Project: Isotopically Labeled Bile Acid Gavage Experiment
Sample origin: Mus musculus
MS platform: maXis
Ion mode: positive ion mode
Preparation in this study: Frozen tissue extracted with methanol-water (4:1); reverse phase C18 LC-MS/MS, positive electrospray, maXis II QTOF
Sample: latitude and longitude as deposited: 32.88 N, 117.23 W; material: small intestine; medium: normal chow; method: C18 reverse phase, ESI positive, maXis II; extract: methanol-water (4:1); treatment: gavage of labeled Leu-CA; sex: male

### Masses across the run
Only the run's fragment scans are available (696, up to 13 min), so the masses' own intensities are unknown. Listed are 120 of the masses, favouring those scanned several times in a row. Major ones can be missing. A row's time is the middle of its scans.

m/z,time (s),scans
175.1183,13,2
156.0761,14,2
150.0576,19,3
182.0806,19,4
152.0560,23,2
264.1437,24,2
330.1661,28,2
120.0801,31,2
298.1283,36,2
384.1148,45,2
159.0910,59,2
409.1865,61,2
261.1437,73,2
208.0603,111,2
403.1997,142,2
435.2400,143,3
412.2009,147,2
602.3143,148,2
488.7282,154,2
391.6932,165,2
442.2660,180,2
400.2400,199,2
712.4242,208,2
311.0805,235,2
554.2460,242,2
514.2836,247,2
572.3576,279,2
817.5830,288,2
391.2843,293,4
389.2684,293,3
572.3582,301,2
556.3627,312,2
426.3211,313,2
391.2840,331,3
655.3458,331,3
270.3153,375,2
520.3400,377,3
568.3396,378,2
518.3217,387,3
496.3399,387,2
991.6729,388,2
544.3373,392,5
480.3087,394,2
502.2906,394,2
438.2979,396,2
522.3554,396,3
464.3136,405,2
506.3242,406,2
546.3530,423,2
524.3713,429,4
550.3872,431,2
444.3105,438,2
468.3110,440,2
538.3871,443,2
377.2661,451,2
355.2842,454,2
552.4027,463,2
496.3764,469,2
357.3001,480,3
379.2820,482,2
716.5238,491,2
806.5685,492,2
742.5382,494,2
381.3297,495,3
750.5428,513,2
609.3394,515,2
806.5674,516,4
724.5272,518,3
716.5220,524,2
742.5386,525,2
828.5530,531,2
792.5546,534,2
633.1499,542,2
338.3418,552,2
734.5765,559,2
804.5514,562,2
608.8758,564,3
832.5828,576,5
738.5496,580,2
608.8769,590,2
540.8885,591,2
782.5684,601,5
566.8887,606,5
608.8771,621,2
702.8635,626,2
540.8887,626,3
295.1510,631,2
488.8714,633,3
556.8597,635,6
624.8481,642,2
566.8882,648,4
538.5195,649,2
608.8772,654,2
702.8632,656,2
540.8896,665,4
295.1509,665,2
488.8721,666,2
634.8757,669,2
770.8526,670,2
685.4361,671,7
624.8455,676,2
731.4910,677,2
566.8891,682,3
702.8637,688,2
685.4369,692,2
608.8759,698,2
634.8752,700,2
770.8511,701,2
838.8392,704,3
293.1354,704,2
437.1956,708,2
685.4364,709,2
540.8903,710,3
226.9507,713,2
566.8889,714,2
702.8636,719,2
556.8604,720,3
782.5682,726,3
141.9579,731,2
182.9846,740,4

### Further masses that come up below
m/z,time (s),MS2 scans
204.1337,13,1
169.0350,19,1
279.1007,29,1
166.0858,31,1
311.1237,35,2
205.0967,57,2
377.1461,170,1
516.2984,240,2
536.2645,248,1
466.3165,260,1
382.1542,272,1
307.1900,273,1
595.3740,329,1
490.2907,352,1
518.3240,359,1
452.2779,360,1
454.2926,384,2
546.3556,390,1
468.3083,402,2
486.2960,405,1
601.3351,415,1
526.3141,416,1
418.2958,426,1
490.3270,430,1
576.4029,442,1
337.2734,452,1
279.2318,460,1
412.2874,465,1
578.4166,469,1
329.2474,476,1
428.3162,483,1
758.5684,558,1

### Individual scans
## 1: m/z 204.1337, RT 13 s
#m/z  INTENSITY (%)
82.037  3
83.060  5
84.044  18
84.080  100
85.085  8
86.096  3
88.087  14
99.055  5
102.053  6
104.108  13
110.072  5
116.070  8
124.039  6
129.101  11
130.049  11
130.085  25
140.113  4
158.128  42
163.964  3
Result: Tentatively GK dipeptide, NCCCCC(NC(=O)CN)C(=O)O or a related isomer (C8H17N3O3, [M+H]+). Confidence 0.52.
Peak formulas, by exact mass:
- m/z 83.060 C4H7N2+
- m/z 84.044 C4H6NO+
- m/z 84.080 C5H10N+
- m/z 88.087 C3H10N3+
- m/z 99.055 C4H7N2O+
- m/z 116.070 C5H10NO2+ (loss of C3H8N2O)
- m/z 129.101 C6H13N2O+ (loss of C2H5NO2)
- m/z 130.049 C5H8NO3+ (loss of C3H10N2)
- m/z 130.085 C6H12NO2+ (loss of C2H6N2O)
- m/z 158.128 C7H16N3O+ (loss of CH2O2)

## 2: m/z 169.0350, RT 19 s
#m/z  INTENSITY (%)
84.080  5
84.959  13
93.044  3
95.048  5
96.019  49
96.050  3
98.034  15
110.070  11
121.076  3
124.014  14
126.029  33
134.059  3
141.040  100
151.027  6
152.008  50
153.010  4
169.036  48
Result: Tentative: Uric acid (C5H4N4O3, [M+H]+), O=c1[nH]c(=O)c2[nH]c(=O)[nH]c2[nH]1, or a close isomer.
Peak formulas, by exact mass:
- m/z 96.019 C3H2N3O+ (loss of C2H3NO2)
- m/z 98.034 C3H4N3O+ (loss of C2HNO2)
- m/z 124.014 C4H2N3O2+ (loss of CH3NO)
- m/z 126.029 C4H4N3O2+ (loss of HNCO)
- m/z 141.040 C4H5N4O2+ (loss of CO)
- m/z 169.036 C5H5N4O3+ (precursor)

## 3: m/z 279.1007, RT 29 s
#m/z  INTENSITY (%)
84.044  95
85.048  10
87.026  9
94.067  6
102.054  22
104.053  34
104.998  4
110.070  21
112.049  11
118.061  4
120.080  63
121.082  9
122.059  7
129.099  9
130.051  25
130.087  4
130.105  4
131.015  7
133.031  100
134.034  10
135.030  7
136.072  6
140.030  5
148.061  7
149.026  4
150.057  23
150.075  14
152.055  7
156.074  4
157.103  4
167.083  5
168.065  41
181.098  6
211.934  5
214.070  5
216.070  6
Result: [M+H]+ of C10H18N2O5S, probably gamma-Glutamylmethionine, CSCCC(NC(=O)CCC(N)C(=O)O)C(=O)O. Confidence 0.76.
Peak formulas, by exact mass:
- m/z 84.044 C4H6NO+
- m/z 87.026 C4H7S+
- m/z 102.054 C4H8NO2+ (*CCC(N)C(=O)O)
- m/z 104.053 C4H10NS+
- m/z 120.080 C8H10N+
- m/z 122.059 C7H8NO+
- m/z 131.015 C5H7O2S+
- m/z 133.031 C5H9O2S+ (*C(CCSC)C(=O)O)
- m/z 148.061 C5H10NO4+
- m/z 150.057 C5H12NO2S+ (*NC(CCSC)C(=O)O)
- m/z 150.075 C5H12NO4+
- m/z 152.055 C4H10NO5+
- m/z 168.065 C8H10NO3+
- m/z 214.070 C9H12NO5+
Ranked candidates for C10H18N2O5S [M+H]+:
- gamma-Glutamylmethionine, CSCCC(NC(=O)CCC(N)C(=O)O)C(=O)O: 0.76
- not listed: 0.24

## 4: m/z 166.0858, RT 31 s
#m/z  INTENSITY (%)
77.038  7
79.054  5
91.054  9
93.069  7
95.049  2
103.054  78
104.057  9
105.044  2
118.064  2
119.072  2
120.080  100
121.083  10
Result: Level 2: Phenylalanine | C9H11NO2 | [M+H]+ | NC(Cc1ccccc1)C(=O)O.
Peak formulas, by exact mass:
- m/z 79.054 C6H7+ (*c1ccccc1)
- m/z 91.054 C7H7+ benzyl/tropylium
- m/z 93.069 C7H9+ (*Cc1ccccc1)
- m/z 95.049 C6H7O+ (loss of C3H5NO)
- m/z 103.054 C8H7+ (loss of CH5NO2)
- m/z 118.064 C8H8N+ (loss of CH4O2)
- m/z 120.080 C8H10N+ phenylalanine immonium

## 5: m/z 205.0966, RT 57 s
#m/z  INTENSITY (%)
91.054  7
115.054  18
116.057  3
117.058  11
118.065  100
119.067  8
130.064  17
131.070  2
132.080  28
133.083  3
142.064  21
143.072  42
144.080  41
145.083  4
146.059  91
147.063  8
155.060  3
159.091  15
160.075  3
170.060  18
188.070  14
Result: Neutral formula C11H12N2O2 ([M+H]+); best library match Tryptophan, SMILES NC(Cc1c[nH]c2ccccc12)C(=O)O. Isomers are not excluded.
Peak formulas, by exact mass:
- m/z 91.054 C7H7+
- m/z 115.054 C9H7+ (loss of C2H6N2O2)
- m/z 118.065 C8H8N+ (*c1c[nH]c2ccccc12)
- m/z 130.064 C9H8N+ indolylmethyl (quinolinium)
- m/z 132.080 C9H10N+ (*Cc1c[nH]c2ccccc12)
- m/z 142.064 C10H8N+ (loss of CH5NO2)
- m/z 143.072 C10H9N+•
- m/z 144.080 C10H10N+ (loss of CH3NO2)
- m/z 146.059 C9H8NO+ (loss of C2H5NO)
- m/z 159.091 C10H11N2+ tryptophan immonium
- m/z 170.060 C11H8NO+ (loss of H2O + NH3)
- m/z 188.070 C11H10NO2+ (loss of NH3)

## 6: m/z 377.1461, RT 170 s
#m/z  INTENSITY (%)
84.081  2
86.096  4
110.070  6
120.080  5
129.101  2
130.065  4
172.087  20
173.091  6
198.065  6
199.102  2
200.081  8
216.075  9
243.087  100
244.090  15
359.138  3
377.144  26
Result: Level 3: C17H20N4O6 | [M+H]+ | Riboflavin or isomer | Cc1cc2nc3c(=O)[nH]c(=O)nc-3n(CC(O)C(O)C(O)CO)c2cc1C.
Peak formulas, by exact mass:
- m/z 172.087 C10H10N3+
- m/z 198.065 C11H8N3O+
- m/z 200.081 C11H10N3O+
- m/z 243.087 C12H11N4O2+
- m/z 377.144 C17H21N4O6+ (precursor)

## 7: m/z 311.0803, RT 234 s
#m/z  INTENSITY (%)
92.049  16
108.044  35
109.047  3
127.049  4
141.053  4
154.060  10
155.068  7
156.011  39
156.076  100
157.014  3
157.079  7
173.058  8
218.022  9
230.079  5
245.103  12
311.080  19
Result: [M+H]+ of C12H14N4O4S, probably Sulfadimethoxine, COc1cc(NS(=O)(=O)c2ccc(N)cc2)nc(OC)n1. Confidence 0.79.
Peak formulas, by exact mass:
- m/z 92.049 C6H6N+ (*c1ccc(N)cc1)
- m/z 108.044 C6H6NO+
- m/z 154.060 C6H8N3O2+ (*Nc1cc(OC)nc(OC)n1)
- m/z 156.011 C6H6NO2S+ (*S(=O)(=O)c1ccc(N)cc1)
- m/z 156.076 C6H10N3O2+ (*Nc1cc(OC)nc(OC)n1)
- m/z 218.022 C6H8N3O4S+ (*S(=O)(=O)Nc1cc(OC)nc(OC)n1)
- m/z 245.103 C12H13N4O2+ (loss of H2O2S)
- m/z 311.080 C12H15N4O4S+ (precursor)
Ranked candidates for C12H14N4O4S [M+H]+:
- Sulfadimethoxine, COc1cc(NS(=O)(=O)c2ccc(N)cc2)nc(OC)n1: 0.79
- sulphamoprine, COc1cc(OC)nc(NS(=O)(=O)c2ccc(N)cc2)n1: 0.09
- Sulfadoxine, COc1ncnc(NS(=O)(=O)c2ccc(N)cc2)c1OC: 0.05
- not listed: 0.07

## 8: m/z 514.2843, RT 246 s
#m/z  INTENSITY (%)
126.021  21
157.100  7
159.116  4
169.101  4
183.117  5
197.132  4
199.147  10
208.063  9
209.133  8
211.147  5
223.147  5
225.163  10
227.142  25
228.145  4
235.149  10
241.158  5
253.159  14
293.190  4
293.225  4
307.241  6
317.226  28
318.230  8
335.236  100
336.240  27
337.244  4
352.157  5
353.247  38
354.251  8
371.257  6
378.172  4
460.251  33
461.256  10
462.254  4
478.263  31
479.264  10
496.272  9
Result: [M+H]+ of C26H43NO7S, probably 7-oxo-taurodeoxycholate, CC(CCC(=O)NCCS(=O)(=O)O)C1CCC2C3C(=O)CC4CC(O)CCC4(C)C3CC(O)C12C. Confidence 0.70.
Peak formulas, by exact mass:
- m/z 126.021 C2H8NO3S+
- m/z 157.100 C12H13+
- m/z 159.116 C12H15+
- m/z 197.132 C15H17+
- m/z 199.147 C15H19+
- m/z 208.063 C7H14NO4S+ (*C(C)CCC(=O)NCCS(=O)(=O)O)
- m/z 211.147 C16H19+
- m/z 223.147 C17H19+
- m/z 225.163 C17H21+
- m/z 227.142 C16H19O+
- m/z 241.158 C17H21O+
- m/z 307.241 C23H31+
- m/z 317.226 C24H29+
- m/z 335.236 C24H31O+
- m/z 352.157 C18H26NO4S+
- m/z 353.247 C24H33O2+
- m/z 371.257 C24H35O3+
- m/z 460.251 C26H38NO4S+ (loss of 3 H2O)
- m/z 496.272 C26H42NO6S+ (loss of H2O)
Ranked candidates for C26H43NO7S [M+H]+:
- 7-oxo-taurodeoxycholate, CC(CCC(=O)NCCS(=O)(=O)O)C1CCC2C3C(=O)CC4CC(O)CCC4(C)C3CC(O)C12C: 0.70
- not listed: 0.30

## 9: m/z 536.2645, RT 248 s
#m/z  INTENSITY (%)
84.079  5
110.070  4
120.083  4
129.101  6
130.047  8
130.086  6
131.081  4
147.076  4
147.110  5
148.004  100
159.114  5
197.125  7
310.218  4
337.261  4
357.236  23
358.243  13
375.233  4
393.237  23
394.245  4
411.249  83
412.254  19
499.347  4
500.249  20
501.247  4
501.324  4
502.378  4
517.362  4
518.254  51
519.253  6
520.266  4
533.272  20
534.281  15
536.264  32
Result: Comes out with scan 8, and together they fit one molecule, C26H43NO7S, as [M+H]+ there and [M+Na]+ here. From this scan alone: Likely CC(CCC(=O)NCCS(=O)(=O)O)C1CCC2C3C(O)CC4CC(=O)CCC4(C)C3CC(O)C12C or a close isomer (C26H43NO7S, [M+Na]+). Confidence 0.75.
Peak formulas, by exact mass:
- m/z 120.083 C5H14NS+
- m/z 130.047 C3H9NNaO3+
- m/z 130.086 C6H12NO2+
- m/z 148.004 C2H7NNaO3S+
- m/z 411.249 C24H36NaO4+
- m/z 518.254 C26H41NNaO6S+ (loss of H2O)
- m/z 536.264 C26H43NNaO7S+ (precursor)
Ranked candidates for C26H43NO7S [M+Na]+:
- CC(CCC(=O)NCCS(=O)(=O)O)C1CCC2C3C(O)CC4CC(=O)CCC4(C)C3CC(O)C12C: 0.28
- not listed: 0.72

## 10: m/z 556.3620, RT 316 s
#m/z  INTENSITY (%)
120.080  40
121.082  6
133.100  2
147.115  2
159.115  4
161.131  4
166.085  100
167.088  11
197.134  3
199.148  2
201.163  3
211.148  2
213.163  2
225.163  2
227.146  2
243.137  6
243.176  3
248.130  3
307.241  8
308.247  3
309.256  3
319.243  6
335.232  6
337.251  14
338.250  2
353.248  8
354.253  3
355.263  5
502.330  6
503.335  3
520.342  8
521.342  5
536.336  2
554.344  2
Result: [M+H]+ of C33H49NO6: Phe-CA, CC(CCC(=O)NC(Cc1ccccc1)C(=O)O)C1CCC2C3C(O)CC4CC(O)CCC4(C)C3CC(O)C12C, or an isomer much like it. Confidence 0.91. Likely class: Steroids and steroid derivatives.
Peak formulas, by exact mass:
- m/z 120.080 C8H10N+
- m/z 159.115 C12H15+
- m/z 166.085 C9H12NO2+
- m/z 243.137 C16H19O2+
- m/z 307.241 C23H31+
- m/z 337.251 C24H33O+
- m/z 355.263 C24H35O2+
- m/z 502.330 C33H44NO3+ (loss of 3 H2O)
- m/z 520.342 C33H46NO4+ (loss of 2 H2O)

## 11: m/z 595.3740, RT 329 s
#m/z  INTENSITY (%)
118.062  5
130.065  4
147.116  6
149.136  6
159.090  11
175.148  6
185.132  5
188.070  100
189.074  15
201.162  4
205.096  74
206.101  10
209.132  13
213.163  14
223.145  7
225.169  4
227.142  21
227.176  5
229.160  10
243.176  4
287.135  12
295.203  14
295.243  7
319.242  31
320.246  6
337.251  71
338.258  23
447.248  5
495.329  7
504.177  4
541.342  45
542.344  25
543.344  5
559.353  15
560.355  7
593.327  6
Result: Trp-CA, C35H50N2O6, [M+H]+, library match (level 2). SMILES C1CC(O)CC2CC(O)C3C(CC(O)C4(C)C(C(C)CCC(=O)NC(Cc5c[nH]c6ccccc56)C(=O)O)CCC34)C12C Regioisomers cannot be ruled out by MS2.
Peak formulas, by exact mass:
- m/z 130.065 C9H8N+ indolylmethyl (quinolinium)
- m/z 147.116 C11H15+
- m/z 159.090 C10H11N2+ tryptophan immonium
- m/z 185.132 C14H17+
- m/z 188.070 C11H10NO2+ (*C(Cc1c[nH]c2ccccc12)C(=O)O)
- m/z 201.162 C15H21+
- m/z 205.096 C11H13N2O2+ (*NC(Cc1c[nH]c2ccccc12)C(=O)O)
- m/z 209.132 C16H17+
- m/z 213.163 C16H21+
- m/z 227.142 C16H19O+
- m/z 337.251 C24H33O+
- m/z 338.258 C24H34O+•
- m/z 541.342 C35H45N2O3+ (loss of 3 H2O)
- m/z 542.344 C32H48NO6+ (loss of C3H3N)

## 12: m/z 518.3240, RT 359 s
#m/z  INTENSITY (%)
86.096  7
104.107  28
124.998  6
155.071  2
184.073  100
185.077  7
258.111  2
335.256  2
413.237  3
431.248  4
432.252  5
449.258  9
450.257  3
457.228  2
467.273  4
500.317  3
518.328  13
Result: Level 3: LPC 18:3 | C26H48NO7P | [M+H]+. The chain is known only by its carbons and double bonds.
Peak formulas, by exact mass:
- m/z 86.096 C5H12N+
- m/z 104.107 C5H14NO+
- m/z 184.073 C5H15NO4P+
- m/z 518.328 C26H49NO7P+ (precursor)

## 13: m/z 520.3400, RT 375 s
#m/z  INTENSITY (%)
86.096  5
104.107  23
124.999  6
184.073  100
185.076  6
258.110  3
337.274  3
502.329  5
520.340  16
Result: LPC 18:2, C26H50NO7P, [M+H]+; lysophosphatidylcholine by its class-specific fragments. The chain is known only by its carbons and double bonds.
Peak formulas, by exact mass:
- m/z 86.096 C5H12N+
- m/z 104.107 C5H14NO+
- m/z 124.999 C2H6O4P+
- m/z 184.073 C5H15NO4P+
- m/z 520.340 C26H51NO7P+ (precursor)

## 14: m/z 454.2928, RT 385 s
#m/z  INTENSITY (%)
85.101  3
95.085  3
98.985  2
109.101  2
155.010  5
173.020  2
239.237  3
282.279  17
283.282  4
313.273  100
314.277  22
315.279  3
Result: lysophosphatidylethanolamine; LPE 16:0; C21H44NO7P; [M+H]+.
Peak formulas, by exact mass:
- m/z 155.010 C3H8O5P+
- m/z 282.279 C18H36NO+
- m/z 313.273 C19H37O3+

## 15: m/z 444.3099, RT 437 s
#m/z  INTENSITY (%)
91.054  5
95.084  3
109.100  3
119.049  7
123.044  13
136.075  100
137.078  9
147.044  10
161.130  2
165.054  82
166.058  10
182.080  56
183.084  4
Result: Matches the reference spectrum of FA 18:2 amide of tyrosine: C27H41NO4, ion [M+H]+. Double-bond position and branching are not determined.
Peak formulas, by exact mass:
- m/z 91.054 C7H7+
- m/z 95.084 C7H11+
- m/z 109.100 C8H13+
- m/z 119.049 C8H7O+
- m/z 123.044 C7H7O2+
- m/z 136.075 C8H10NO+
- m/z 147.044 C9H7O2+
- m/z 165.054 C9H9O3+
- m/z 182.080 C9H12NO3+

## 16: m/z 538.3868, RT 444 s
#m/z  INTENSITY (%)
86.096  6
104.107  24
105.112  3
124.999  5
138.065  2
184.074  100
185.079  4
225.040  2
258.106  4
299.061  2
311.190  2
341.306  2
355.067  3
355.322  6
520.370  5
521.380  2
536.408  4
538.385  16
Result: Level 3: LPC 19:0 | C27H56NO7P | [M+H]+. The spectrum gives chain length, not branching or attachment site.
Peak formulas, by exact mass:
- m/z 86.096 C5H12N+
- m/z 104.107 C5H14NO+
- m/z 124.999 C2H6O4P+
- m/z 538.385 C27H57NO7P+ (precursor)

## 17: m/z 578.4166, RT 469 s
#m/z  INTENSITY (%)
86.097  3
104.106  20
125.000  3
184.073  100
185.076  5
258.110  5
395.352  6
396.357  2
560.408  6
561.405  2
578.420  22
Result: LPC 22:1, C30H60NO7P, [M+H]+; lysophosphatidylcholine by its class-specific fragments. The chain is known only by its carbons and double bonds.
Peak formulas, by exact mass:
- m/z 104.106 C5H14NO+
- m/z 184.073 C5H15NO4P+
- m/z 395.352 C25H47O3+
- m/z 578.420 C30H61NO7P+ (precursor)

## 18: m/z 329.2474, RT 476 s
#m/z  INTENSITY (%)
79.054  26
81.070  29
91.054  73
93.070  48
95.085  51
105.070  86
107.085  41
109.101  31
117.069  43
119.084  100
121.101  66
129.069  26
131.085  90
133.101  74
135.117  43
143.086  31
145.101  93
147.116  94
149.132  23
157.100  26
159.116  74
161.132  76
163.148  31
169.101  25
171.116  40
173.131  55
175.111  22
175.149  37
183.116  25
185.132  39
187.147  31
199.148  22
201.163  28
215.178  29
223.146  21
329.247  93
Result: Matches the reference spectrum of FA 22:6: C22H32O2, ion [M+H]+. Double-bond position and branching are not determined.
Peak formulas, by exact mass:
- m/z 79.054 C6H7+
- m/z 81.070 C6H9+
- m/z 91.054 C7H7+
- m/z 93.070 C7H9+
- m/z 95.085 C7H11+
- m/z 105.070 C8H9+
- m/z 107.085 C8H11+
- m/z 109.101 C8H13+
- m/z 117.069 C9H9+
- m/z 119.084 C9H11+
- m/z 121.101 C9H13+
- m/z 129.069 C10H9+
- m/z 131.085 C10H11+
- m/z 133.101 C10H13+
- m/z 135.117 C10H15+
- m/z 145.101 C11H13+
- m/z 147.116 C11H15+
- m/z 149.132 C11H17+
- m/z 157.100 C12H13+
- m/z 159.116 C12H15+
- m/z 161.132 C12H17+
- m/z 163.148 C12H19+
- m/z 169.101 C13H13+
- m/z 171.116 C13H15+
- m/z 173.131 C13H17+
- m/z 185.132 C14H17+
- m/z 187.147 C14H19+
- m/z 199.148 C15H19+
- m/z 201.163 C15H21+
- m/z 215.178 C16H23+
- m/z 329.247 C22H33O2+ (precursor)

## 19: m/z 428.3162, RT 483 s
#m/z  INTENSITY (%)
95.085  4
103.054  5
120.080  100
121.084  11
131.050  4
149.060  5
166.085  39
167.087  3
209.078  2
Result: A weak lead: FA 18:2 amide of phenylalanine, C27H41NO3, [M+H]+. Confidence 0.67.
Peak formulas, by exact mass:
- m/z 103.054 C8H7+
- m/z 120.080 C8H10N+
- m/z 166.085 C9H12NO2+

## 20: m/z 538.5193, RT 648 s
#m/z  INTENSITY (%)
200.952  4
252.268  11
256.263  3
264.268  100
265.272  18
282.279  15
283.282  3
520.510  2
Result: [M+H]+ of Cer 18:1;O2/16:0, C34H67NO3 (rule-based lipid annotation). Double-bond positions are not determined.
Peak formulas, by exact mass:
- m/z 252.268 C17H34N+
- m/z 264.268 C18H34N+
- m/z 282.279 C18H36NO+

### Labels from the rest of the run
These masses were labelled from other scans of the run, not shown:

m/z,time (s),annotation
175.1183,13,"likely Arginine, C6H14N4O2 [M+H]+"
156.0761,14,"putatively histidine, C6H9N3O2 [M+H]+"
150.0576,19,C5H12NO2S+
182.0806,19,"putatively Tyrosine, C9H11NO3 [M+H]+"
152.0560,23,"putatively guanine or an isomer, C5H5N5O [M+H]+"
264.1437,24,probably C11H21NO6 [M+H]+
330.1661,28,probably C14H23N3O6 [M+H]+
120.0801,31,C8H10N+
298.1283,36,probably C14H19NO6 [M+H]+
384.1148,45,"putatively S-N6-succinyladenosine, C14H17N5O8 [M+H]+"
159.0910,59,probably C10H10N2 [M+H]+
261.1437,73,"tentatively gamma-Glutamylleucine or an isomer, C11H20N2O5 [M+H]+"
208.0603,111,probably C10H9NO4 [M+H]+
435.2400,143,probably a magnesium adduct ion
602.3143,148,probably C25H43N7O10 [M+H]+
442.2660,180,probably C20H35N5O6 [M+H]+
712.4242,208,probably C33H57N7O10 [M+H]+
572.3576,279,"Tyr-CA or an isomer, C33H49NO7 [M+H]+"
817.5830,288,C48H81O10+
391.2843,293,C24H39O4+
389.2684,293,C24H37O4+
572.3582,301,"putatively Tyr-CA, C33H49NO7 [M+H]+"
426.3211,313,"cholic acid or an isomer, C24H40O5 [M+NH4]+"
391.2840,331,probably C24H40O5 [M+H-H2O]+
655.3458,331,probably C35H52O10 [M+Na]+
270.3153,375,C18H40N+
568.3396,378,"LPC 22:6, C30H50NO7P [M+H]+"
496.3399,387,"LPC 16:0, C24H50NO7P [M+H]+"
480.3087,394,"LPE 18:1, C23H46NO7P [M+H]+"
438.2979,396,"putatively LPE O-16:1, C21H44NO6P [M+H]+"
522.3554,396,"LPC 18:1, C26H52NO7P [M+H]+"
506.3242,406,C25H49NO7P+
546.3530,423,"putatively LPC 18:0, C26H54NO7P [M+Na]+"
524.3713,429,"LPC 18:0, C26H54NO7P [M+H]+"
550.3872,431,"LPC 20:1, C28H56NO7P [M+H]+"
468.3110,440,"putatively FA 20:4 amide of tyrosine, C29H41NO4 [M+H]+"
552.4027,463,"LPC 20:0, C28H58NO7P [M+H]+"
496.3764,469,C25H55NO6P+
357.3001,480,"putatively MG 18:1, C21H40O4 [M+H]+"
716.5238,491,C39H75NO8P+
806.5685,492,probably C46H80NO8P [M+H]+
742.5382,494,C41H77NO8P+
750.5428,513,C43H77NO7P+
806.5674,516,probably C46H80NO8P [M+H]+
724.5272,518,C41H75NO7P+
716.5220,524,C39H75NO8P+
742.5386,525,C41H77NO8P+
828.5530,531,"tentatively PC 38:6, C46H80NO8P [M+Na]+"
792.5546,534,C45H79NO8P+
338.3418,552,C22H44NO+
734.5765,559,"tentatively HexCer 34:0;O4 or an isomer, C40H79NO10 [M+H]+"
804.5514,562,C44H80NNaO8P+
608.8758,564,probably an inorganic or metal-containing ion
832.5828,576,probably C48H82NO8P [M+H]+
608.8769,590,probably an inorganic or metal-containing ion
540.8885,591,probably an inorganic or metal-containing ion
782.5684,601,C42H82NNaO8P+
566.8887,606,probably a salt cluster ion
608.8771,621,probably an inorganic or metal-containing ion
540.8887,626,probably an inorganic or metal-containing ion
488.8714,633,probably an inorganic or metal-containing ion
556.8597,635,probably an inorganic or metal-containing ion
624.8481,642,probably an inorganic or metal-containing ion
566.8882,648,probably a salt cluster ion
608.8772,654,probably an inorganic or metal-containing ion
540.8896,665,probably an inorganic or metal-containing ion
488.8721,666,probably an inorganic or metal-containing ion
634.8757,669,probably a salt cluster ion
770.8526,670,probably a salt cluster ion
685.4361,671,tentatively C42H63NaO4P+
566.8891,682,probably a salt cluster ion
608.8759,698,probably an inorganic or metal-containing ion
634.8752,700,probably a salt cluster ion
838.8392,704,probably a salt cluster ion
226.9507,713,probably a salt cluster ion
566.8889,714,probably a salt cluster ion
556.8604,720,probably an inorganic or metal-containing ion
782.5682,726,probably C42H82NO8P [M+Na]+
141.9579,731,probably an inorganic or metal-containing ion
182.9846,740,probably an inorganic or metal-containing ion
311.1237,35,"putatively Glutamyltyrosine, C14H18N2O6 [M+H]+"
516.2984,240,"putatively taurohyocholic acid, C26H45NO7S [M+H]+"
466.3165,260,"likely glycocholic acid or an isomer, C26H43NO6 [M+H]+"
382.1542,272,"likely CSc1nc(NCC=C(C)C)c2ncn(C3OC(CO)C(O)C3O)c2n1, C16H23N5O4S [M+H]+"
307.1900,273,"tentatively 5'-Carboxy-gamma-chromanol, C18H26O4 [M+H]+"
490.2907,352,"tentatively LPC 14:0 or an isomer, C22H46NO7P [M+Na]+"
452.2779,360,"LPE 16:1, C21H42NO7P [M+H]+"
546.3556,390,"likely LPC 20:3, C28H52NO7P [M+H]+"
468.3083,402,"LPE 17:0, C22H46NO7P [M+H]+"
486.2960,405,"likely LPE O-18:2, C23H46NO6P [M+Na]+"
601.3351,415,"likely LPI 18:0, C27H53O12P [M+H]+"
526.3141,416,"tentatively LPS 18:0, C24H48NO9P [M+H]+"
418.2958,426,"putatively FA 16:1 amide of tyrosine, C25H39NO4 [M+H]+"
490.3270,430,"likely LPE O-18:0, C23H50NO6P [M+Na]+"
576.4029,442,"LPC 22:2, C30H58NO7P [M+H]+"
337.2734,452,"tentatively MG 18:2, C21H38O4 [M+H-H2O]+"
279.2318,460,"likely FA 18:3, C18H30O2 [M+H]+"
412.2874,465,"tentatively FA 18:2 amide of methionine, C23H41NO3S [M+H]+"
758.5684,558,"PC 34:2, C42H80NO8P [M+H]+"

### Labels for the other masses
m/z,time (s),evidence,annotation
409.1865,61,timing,probably [2M+H]+ of the molecule that gives 205.0967 (putatively Tryptophan)
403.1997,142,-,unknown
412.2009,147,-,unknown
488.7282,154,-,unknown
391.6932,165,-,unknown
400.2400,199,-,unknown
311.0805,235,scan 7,"likely Sulfadimethoxine, C12H14N4O4S [M+H]+, often an added standard"
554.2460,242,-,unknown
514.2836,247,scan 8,"likely 7-oxo-taurodeoxycholate, C26H43NO7S [M+H]+"
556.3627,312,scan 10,"Phe-CA or an isomer, C33H49NO6 [M+H]+"
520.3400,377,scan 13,"LPC 18:2, C26H50NO7P [M+H]+"
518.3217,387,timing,probably [M+Na]+ of the molecule that gives 496.3399 (LPC 16:0)
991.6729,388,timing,probably [2M+H]+ of the molecule that gives 496.3399 (LPC 16:0)
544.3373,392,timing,probably [M+Na]+ of the molecule that gives 522.3554 (LPC 18:1)
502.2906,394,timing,probably [M+Na]+ of the molecule that gives 480.3087 (LPE 18:1)
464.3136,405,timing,probably [M+H]+ of the molecule that gives 486.2960 (likely LPE O-18:2)
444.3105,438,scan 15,"putatively FA 18:2 amide of tyrosine, C27H41NO4 [M+H]+"
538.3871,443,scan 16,"LPC 19:0, C27H56NO7P [M+H]+"
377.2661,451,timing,probably [M+Na]+ of the molecule that gives 337.2734 (tentatively MG 18:2)
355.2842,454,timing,probably [M+H]+ of the molecule that gives 337.2734 (tentatively MG 18:2)
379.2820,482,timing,probably [M+Na]+ of the molecule that gives 357.3001 (putatively MG 18:1)
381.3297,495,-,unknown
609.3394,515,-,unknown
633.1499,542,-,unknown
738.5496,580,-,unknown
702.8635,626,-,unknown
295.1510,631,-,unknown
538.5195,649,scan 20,"Cer 18:1;O2/16:0, C34H67NO3 [M+H]+"
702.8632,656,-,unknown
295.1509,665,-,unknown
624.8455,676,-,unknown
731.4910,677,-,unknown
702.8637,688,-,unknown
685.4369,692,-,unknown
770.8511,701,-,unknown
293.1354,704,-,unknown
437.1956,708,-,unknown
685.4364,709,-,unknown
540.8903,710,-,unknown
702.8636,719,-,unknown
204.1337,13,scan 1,"tentatively GK dipeptide or an isomer, C8H17N3O3 [M+H]+"
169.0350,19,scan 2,"tentatively Uric acid or an isomer, C5H4N4O3 [M+H]+"
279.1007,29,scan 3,"likely gamma-Glutamylmethionine, C10H18N2O5S [M+H]+"
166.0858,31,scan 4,"putatively Phenylalanine, C9H11NO2 [M+H]+"
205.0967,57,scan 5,"putatively Tryptophan, C11H12N2O2 [M+H]+"
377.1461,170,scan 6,"tentatively Riboflavin or an isomer, C17H20N4O6 [M+H]+"
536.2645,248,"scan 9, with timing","likely CC(CCC(=O)NCCS(=O)(=O)O)C1CCC2C3C(O)CC4CC(=O)CCC4(C)C3CC(O)C12C or an isomer, C26H43NO7S [M+Na]+, though it may just be [M+Na]+ of the molecule that gives 514.2836 (likely 7-oxo-taurodeoxycholate)"
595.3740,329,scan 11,"putatively Trp-CA, C35H50N2O6 [M+H]+"
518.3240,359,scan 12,"LPC 18:3, C26H48NO7P [M+H]+"
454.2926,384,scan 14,"LPE 16:0, C21H44NO7P [M+H]+"
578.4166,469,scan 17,"LPC 22:1, C30H60NO7P [M+H]+"
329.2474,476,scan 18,"putatively FA 22:6, C22H32O2 [M+H]+"
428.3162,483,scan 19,"tentatively FA 18:2 amide of phenylalanine, C27H41NO3 [M+H]+"

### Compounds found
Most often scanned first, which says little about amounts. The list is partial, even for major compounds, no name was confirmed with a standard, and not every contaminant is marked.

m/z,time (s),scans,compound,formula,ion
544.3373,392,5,LPC 18:1,C26H52NO7P,probably [M+Na]+
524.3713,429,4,LPC 18:0,C26H54NO7P,[M+H]+
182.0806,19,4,putatively Tyrosine,C9H11NO3,[M+H]+
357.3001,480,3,putatively MG 18:1,C21H40O4,[M+H]+
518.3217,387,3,LPC 16:0,C24H50NO7P,probably [M+Na]+
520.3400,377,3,LPC 18:2,C26H50NO7P,[M+H]+
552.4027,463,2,LPC 20:0,C28H58NO7P,[M+H]+
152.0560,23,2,putatively guanine or an isomer,C5H5N5O,[M+H]+
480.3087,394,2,LPE 18:1,C23H46NO7P,[M+H]+
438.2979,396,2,putatively LPE O-16:1,C21H44NO6P,[M+H]+
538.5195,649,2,Cer 18:1;O2/16:0,C34H67NO3,[M+H]+
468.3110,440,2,putatively FA 20:4 amide of tyrosine,C29H41NO4,[M+H]+
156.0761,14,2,putatively histidine,C6H9N3O2,[M+H]+
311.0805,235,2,"likely Sulfadimethoxine, often an added standard",C12H14N4O4S,[M+H]+
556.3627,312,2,Phe-CA or an isomer,C33H49NO6,[M+H]+
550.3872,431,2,LPC 20:1,C28H56NO7P,[M+H]+
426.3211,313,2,cholic acid or an isomer,C24H40O5,[M+NH4]+
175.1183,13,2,likely Arginine,C6H14N4O2,[M+H]+
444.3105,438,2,putatively FA 18:2 amide of tyrosine,C27H41NO4,[M+H]+
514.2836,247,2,likely 7-oxo-taurodeoxycholate,C26H43NO7S,[M+H]+
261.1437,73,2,tentatively gamma-Glutamylleucine or an isomer,C11H20N2O5,[M+H]+
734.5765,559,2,tentatively HexCer 34:0;O4 or an isomer,C40H79NO10,[M+H]+
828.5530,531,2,tentatively PC 38:6,C46H80NO8P,[M+Na]+
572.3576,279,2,Tyr-CA or an isomer,C33H49NO7,[M+H]+
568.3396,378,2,LPC 22:6,C30H50NO7P,[M+H]+
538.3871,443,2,LPC 19:0,C27H56NO7P,[M+H]+
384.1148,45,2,putatively S-N6-succinyladenosine,C14H17N5O8,[M+H]+
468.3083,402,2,LPE 17:0,C22H46NO7P,[M+H]+
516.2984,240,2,putatively taurohyocholic acid,C26H45NO7S,[M+H]+
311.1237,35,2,putatively Glutamyltyrosine,C14H18N2O6,[M+H]+
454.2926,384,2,LPE 16:0,C21H44NO7P,[M+H]+
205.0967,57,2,putatively Tryptophan,C11H12N2O2,[M+H]+
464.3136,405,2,likely LPE O-18:2,C23H46NO6P,probably [M+H]+
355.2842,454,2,tentatively MG 18:2,C21H38O4,probably [M+H]+
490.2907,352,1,tentatively LPC 14:0 or an isomer,C22H46NO7P,[M+Na]+
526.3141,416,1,tentatively LPS 18:0,C24H48NO9P,[M+H]+
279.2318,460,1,likely FA 18:3,C18H30O2,[M+H]+
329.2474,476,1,putatively FA 22:6,C22H32O2,[M+H]+
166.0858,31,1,putatively Phenylalanine,C9H11NO2,[M+H]+
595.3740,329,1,putatively Trp-CA,C35H50N2O6,[M+H]+
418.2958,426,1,putatively FA 16:1 amide of tyrosine,C25H39NO4,[M+H]+
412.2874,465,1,tentatively FA 18:2 amide of methionine,C23H41NO3S,[M+H]+
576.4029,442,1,LPC 22:2,C30H58NO7P,[M+H]+
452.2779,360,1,LPE 16:1,C21H42NO7P,[M+H]+
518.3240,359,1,LPC 18:3,C26H48NO7P,[M+H]+
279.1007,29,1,likely gamma-Glutamylmethionine,C10H18N2O5S,[M+H]+
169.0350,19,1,tentatively Uric acid or an isomer,C5H4N4O3,[M+H]+
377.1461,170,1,tentatively Riboflavin or an isomer,C17H20N4O6,[M+H]+
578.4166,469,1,LPC 22:1,C30H60NO7P,[M+H]+
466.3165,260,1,likely glycocholic acid or an isomer,C26H43NO6,[M+H]+
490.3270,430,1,likely LPE O-18:0,C23H50NO6P,[M+Na]+
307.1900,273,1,tentatively 5'-Carboxy-gamma-chromanol,C18H26O4,[M+H]+
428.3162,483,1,tentatively FA 18:2 amide of phenylalanine,C27H41NO3,[M+H]+
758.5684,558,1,PC 34:2,C42H80NO8P,[M+H]+
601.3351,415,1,likely LPI 18:0,C27H53O12P,[M+H]+
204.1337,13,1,tentatively GK dipeptide or an isomer,C8H17N3O3,[M+H]+
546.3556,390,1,likely LPC 20:3,C28H52NO7P,[M+H]+
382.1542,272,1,likely CSc1nc(NCC=C(C)C)c2ncn(C3OC(CO)C(O)C3O)c2n1,C16H23N5O4S,[M+H]+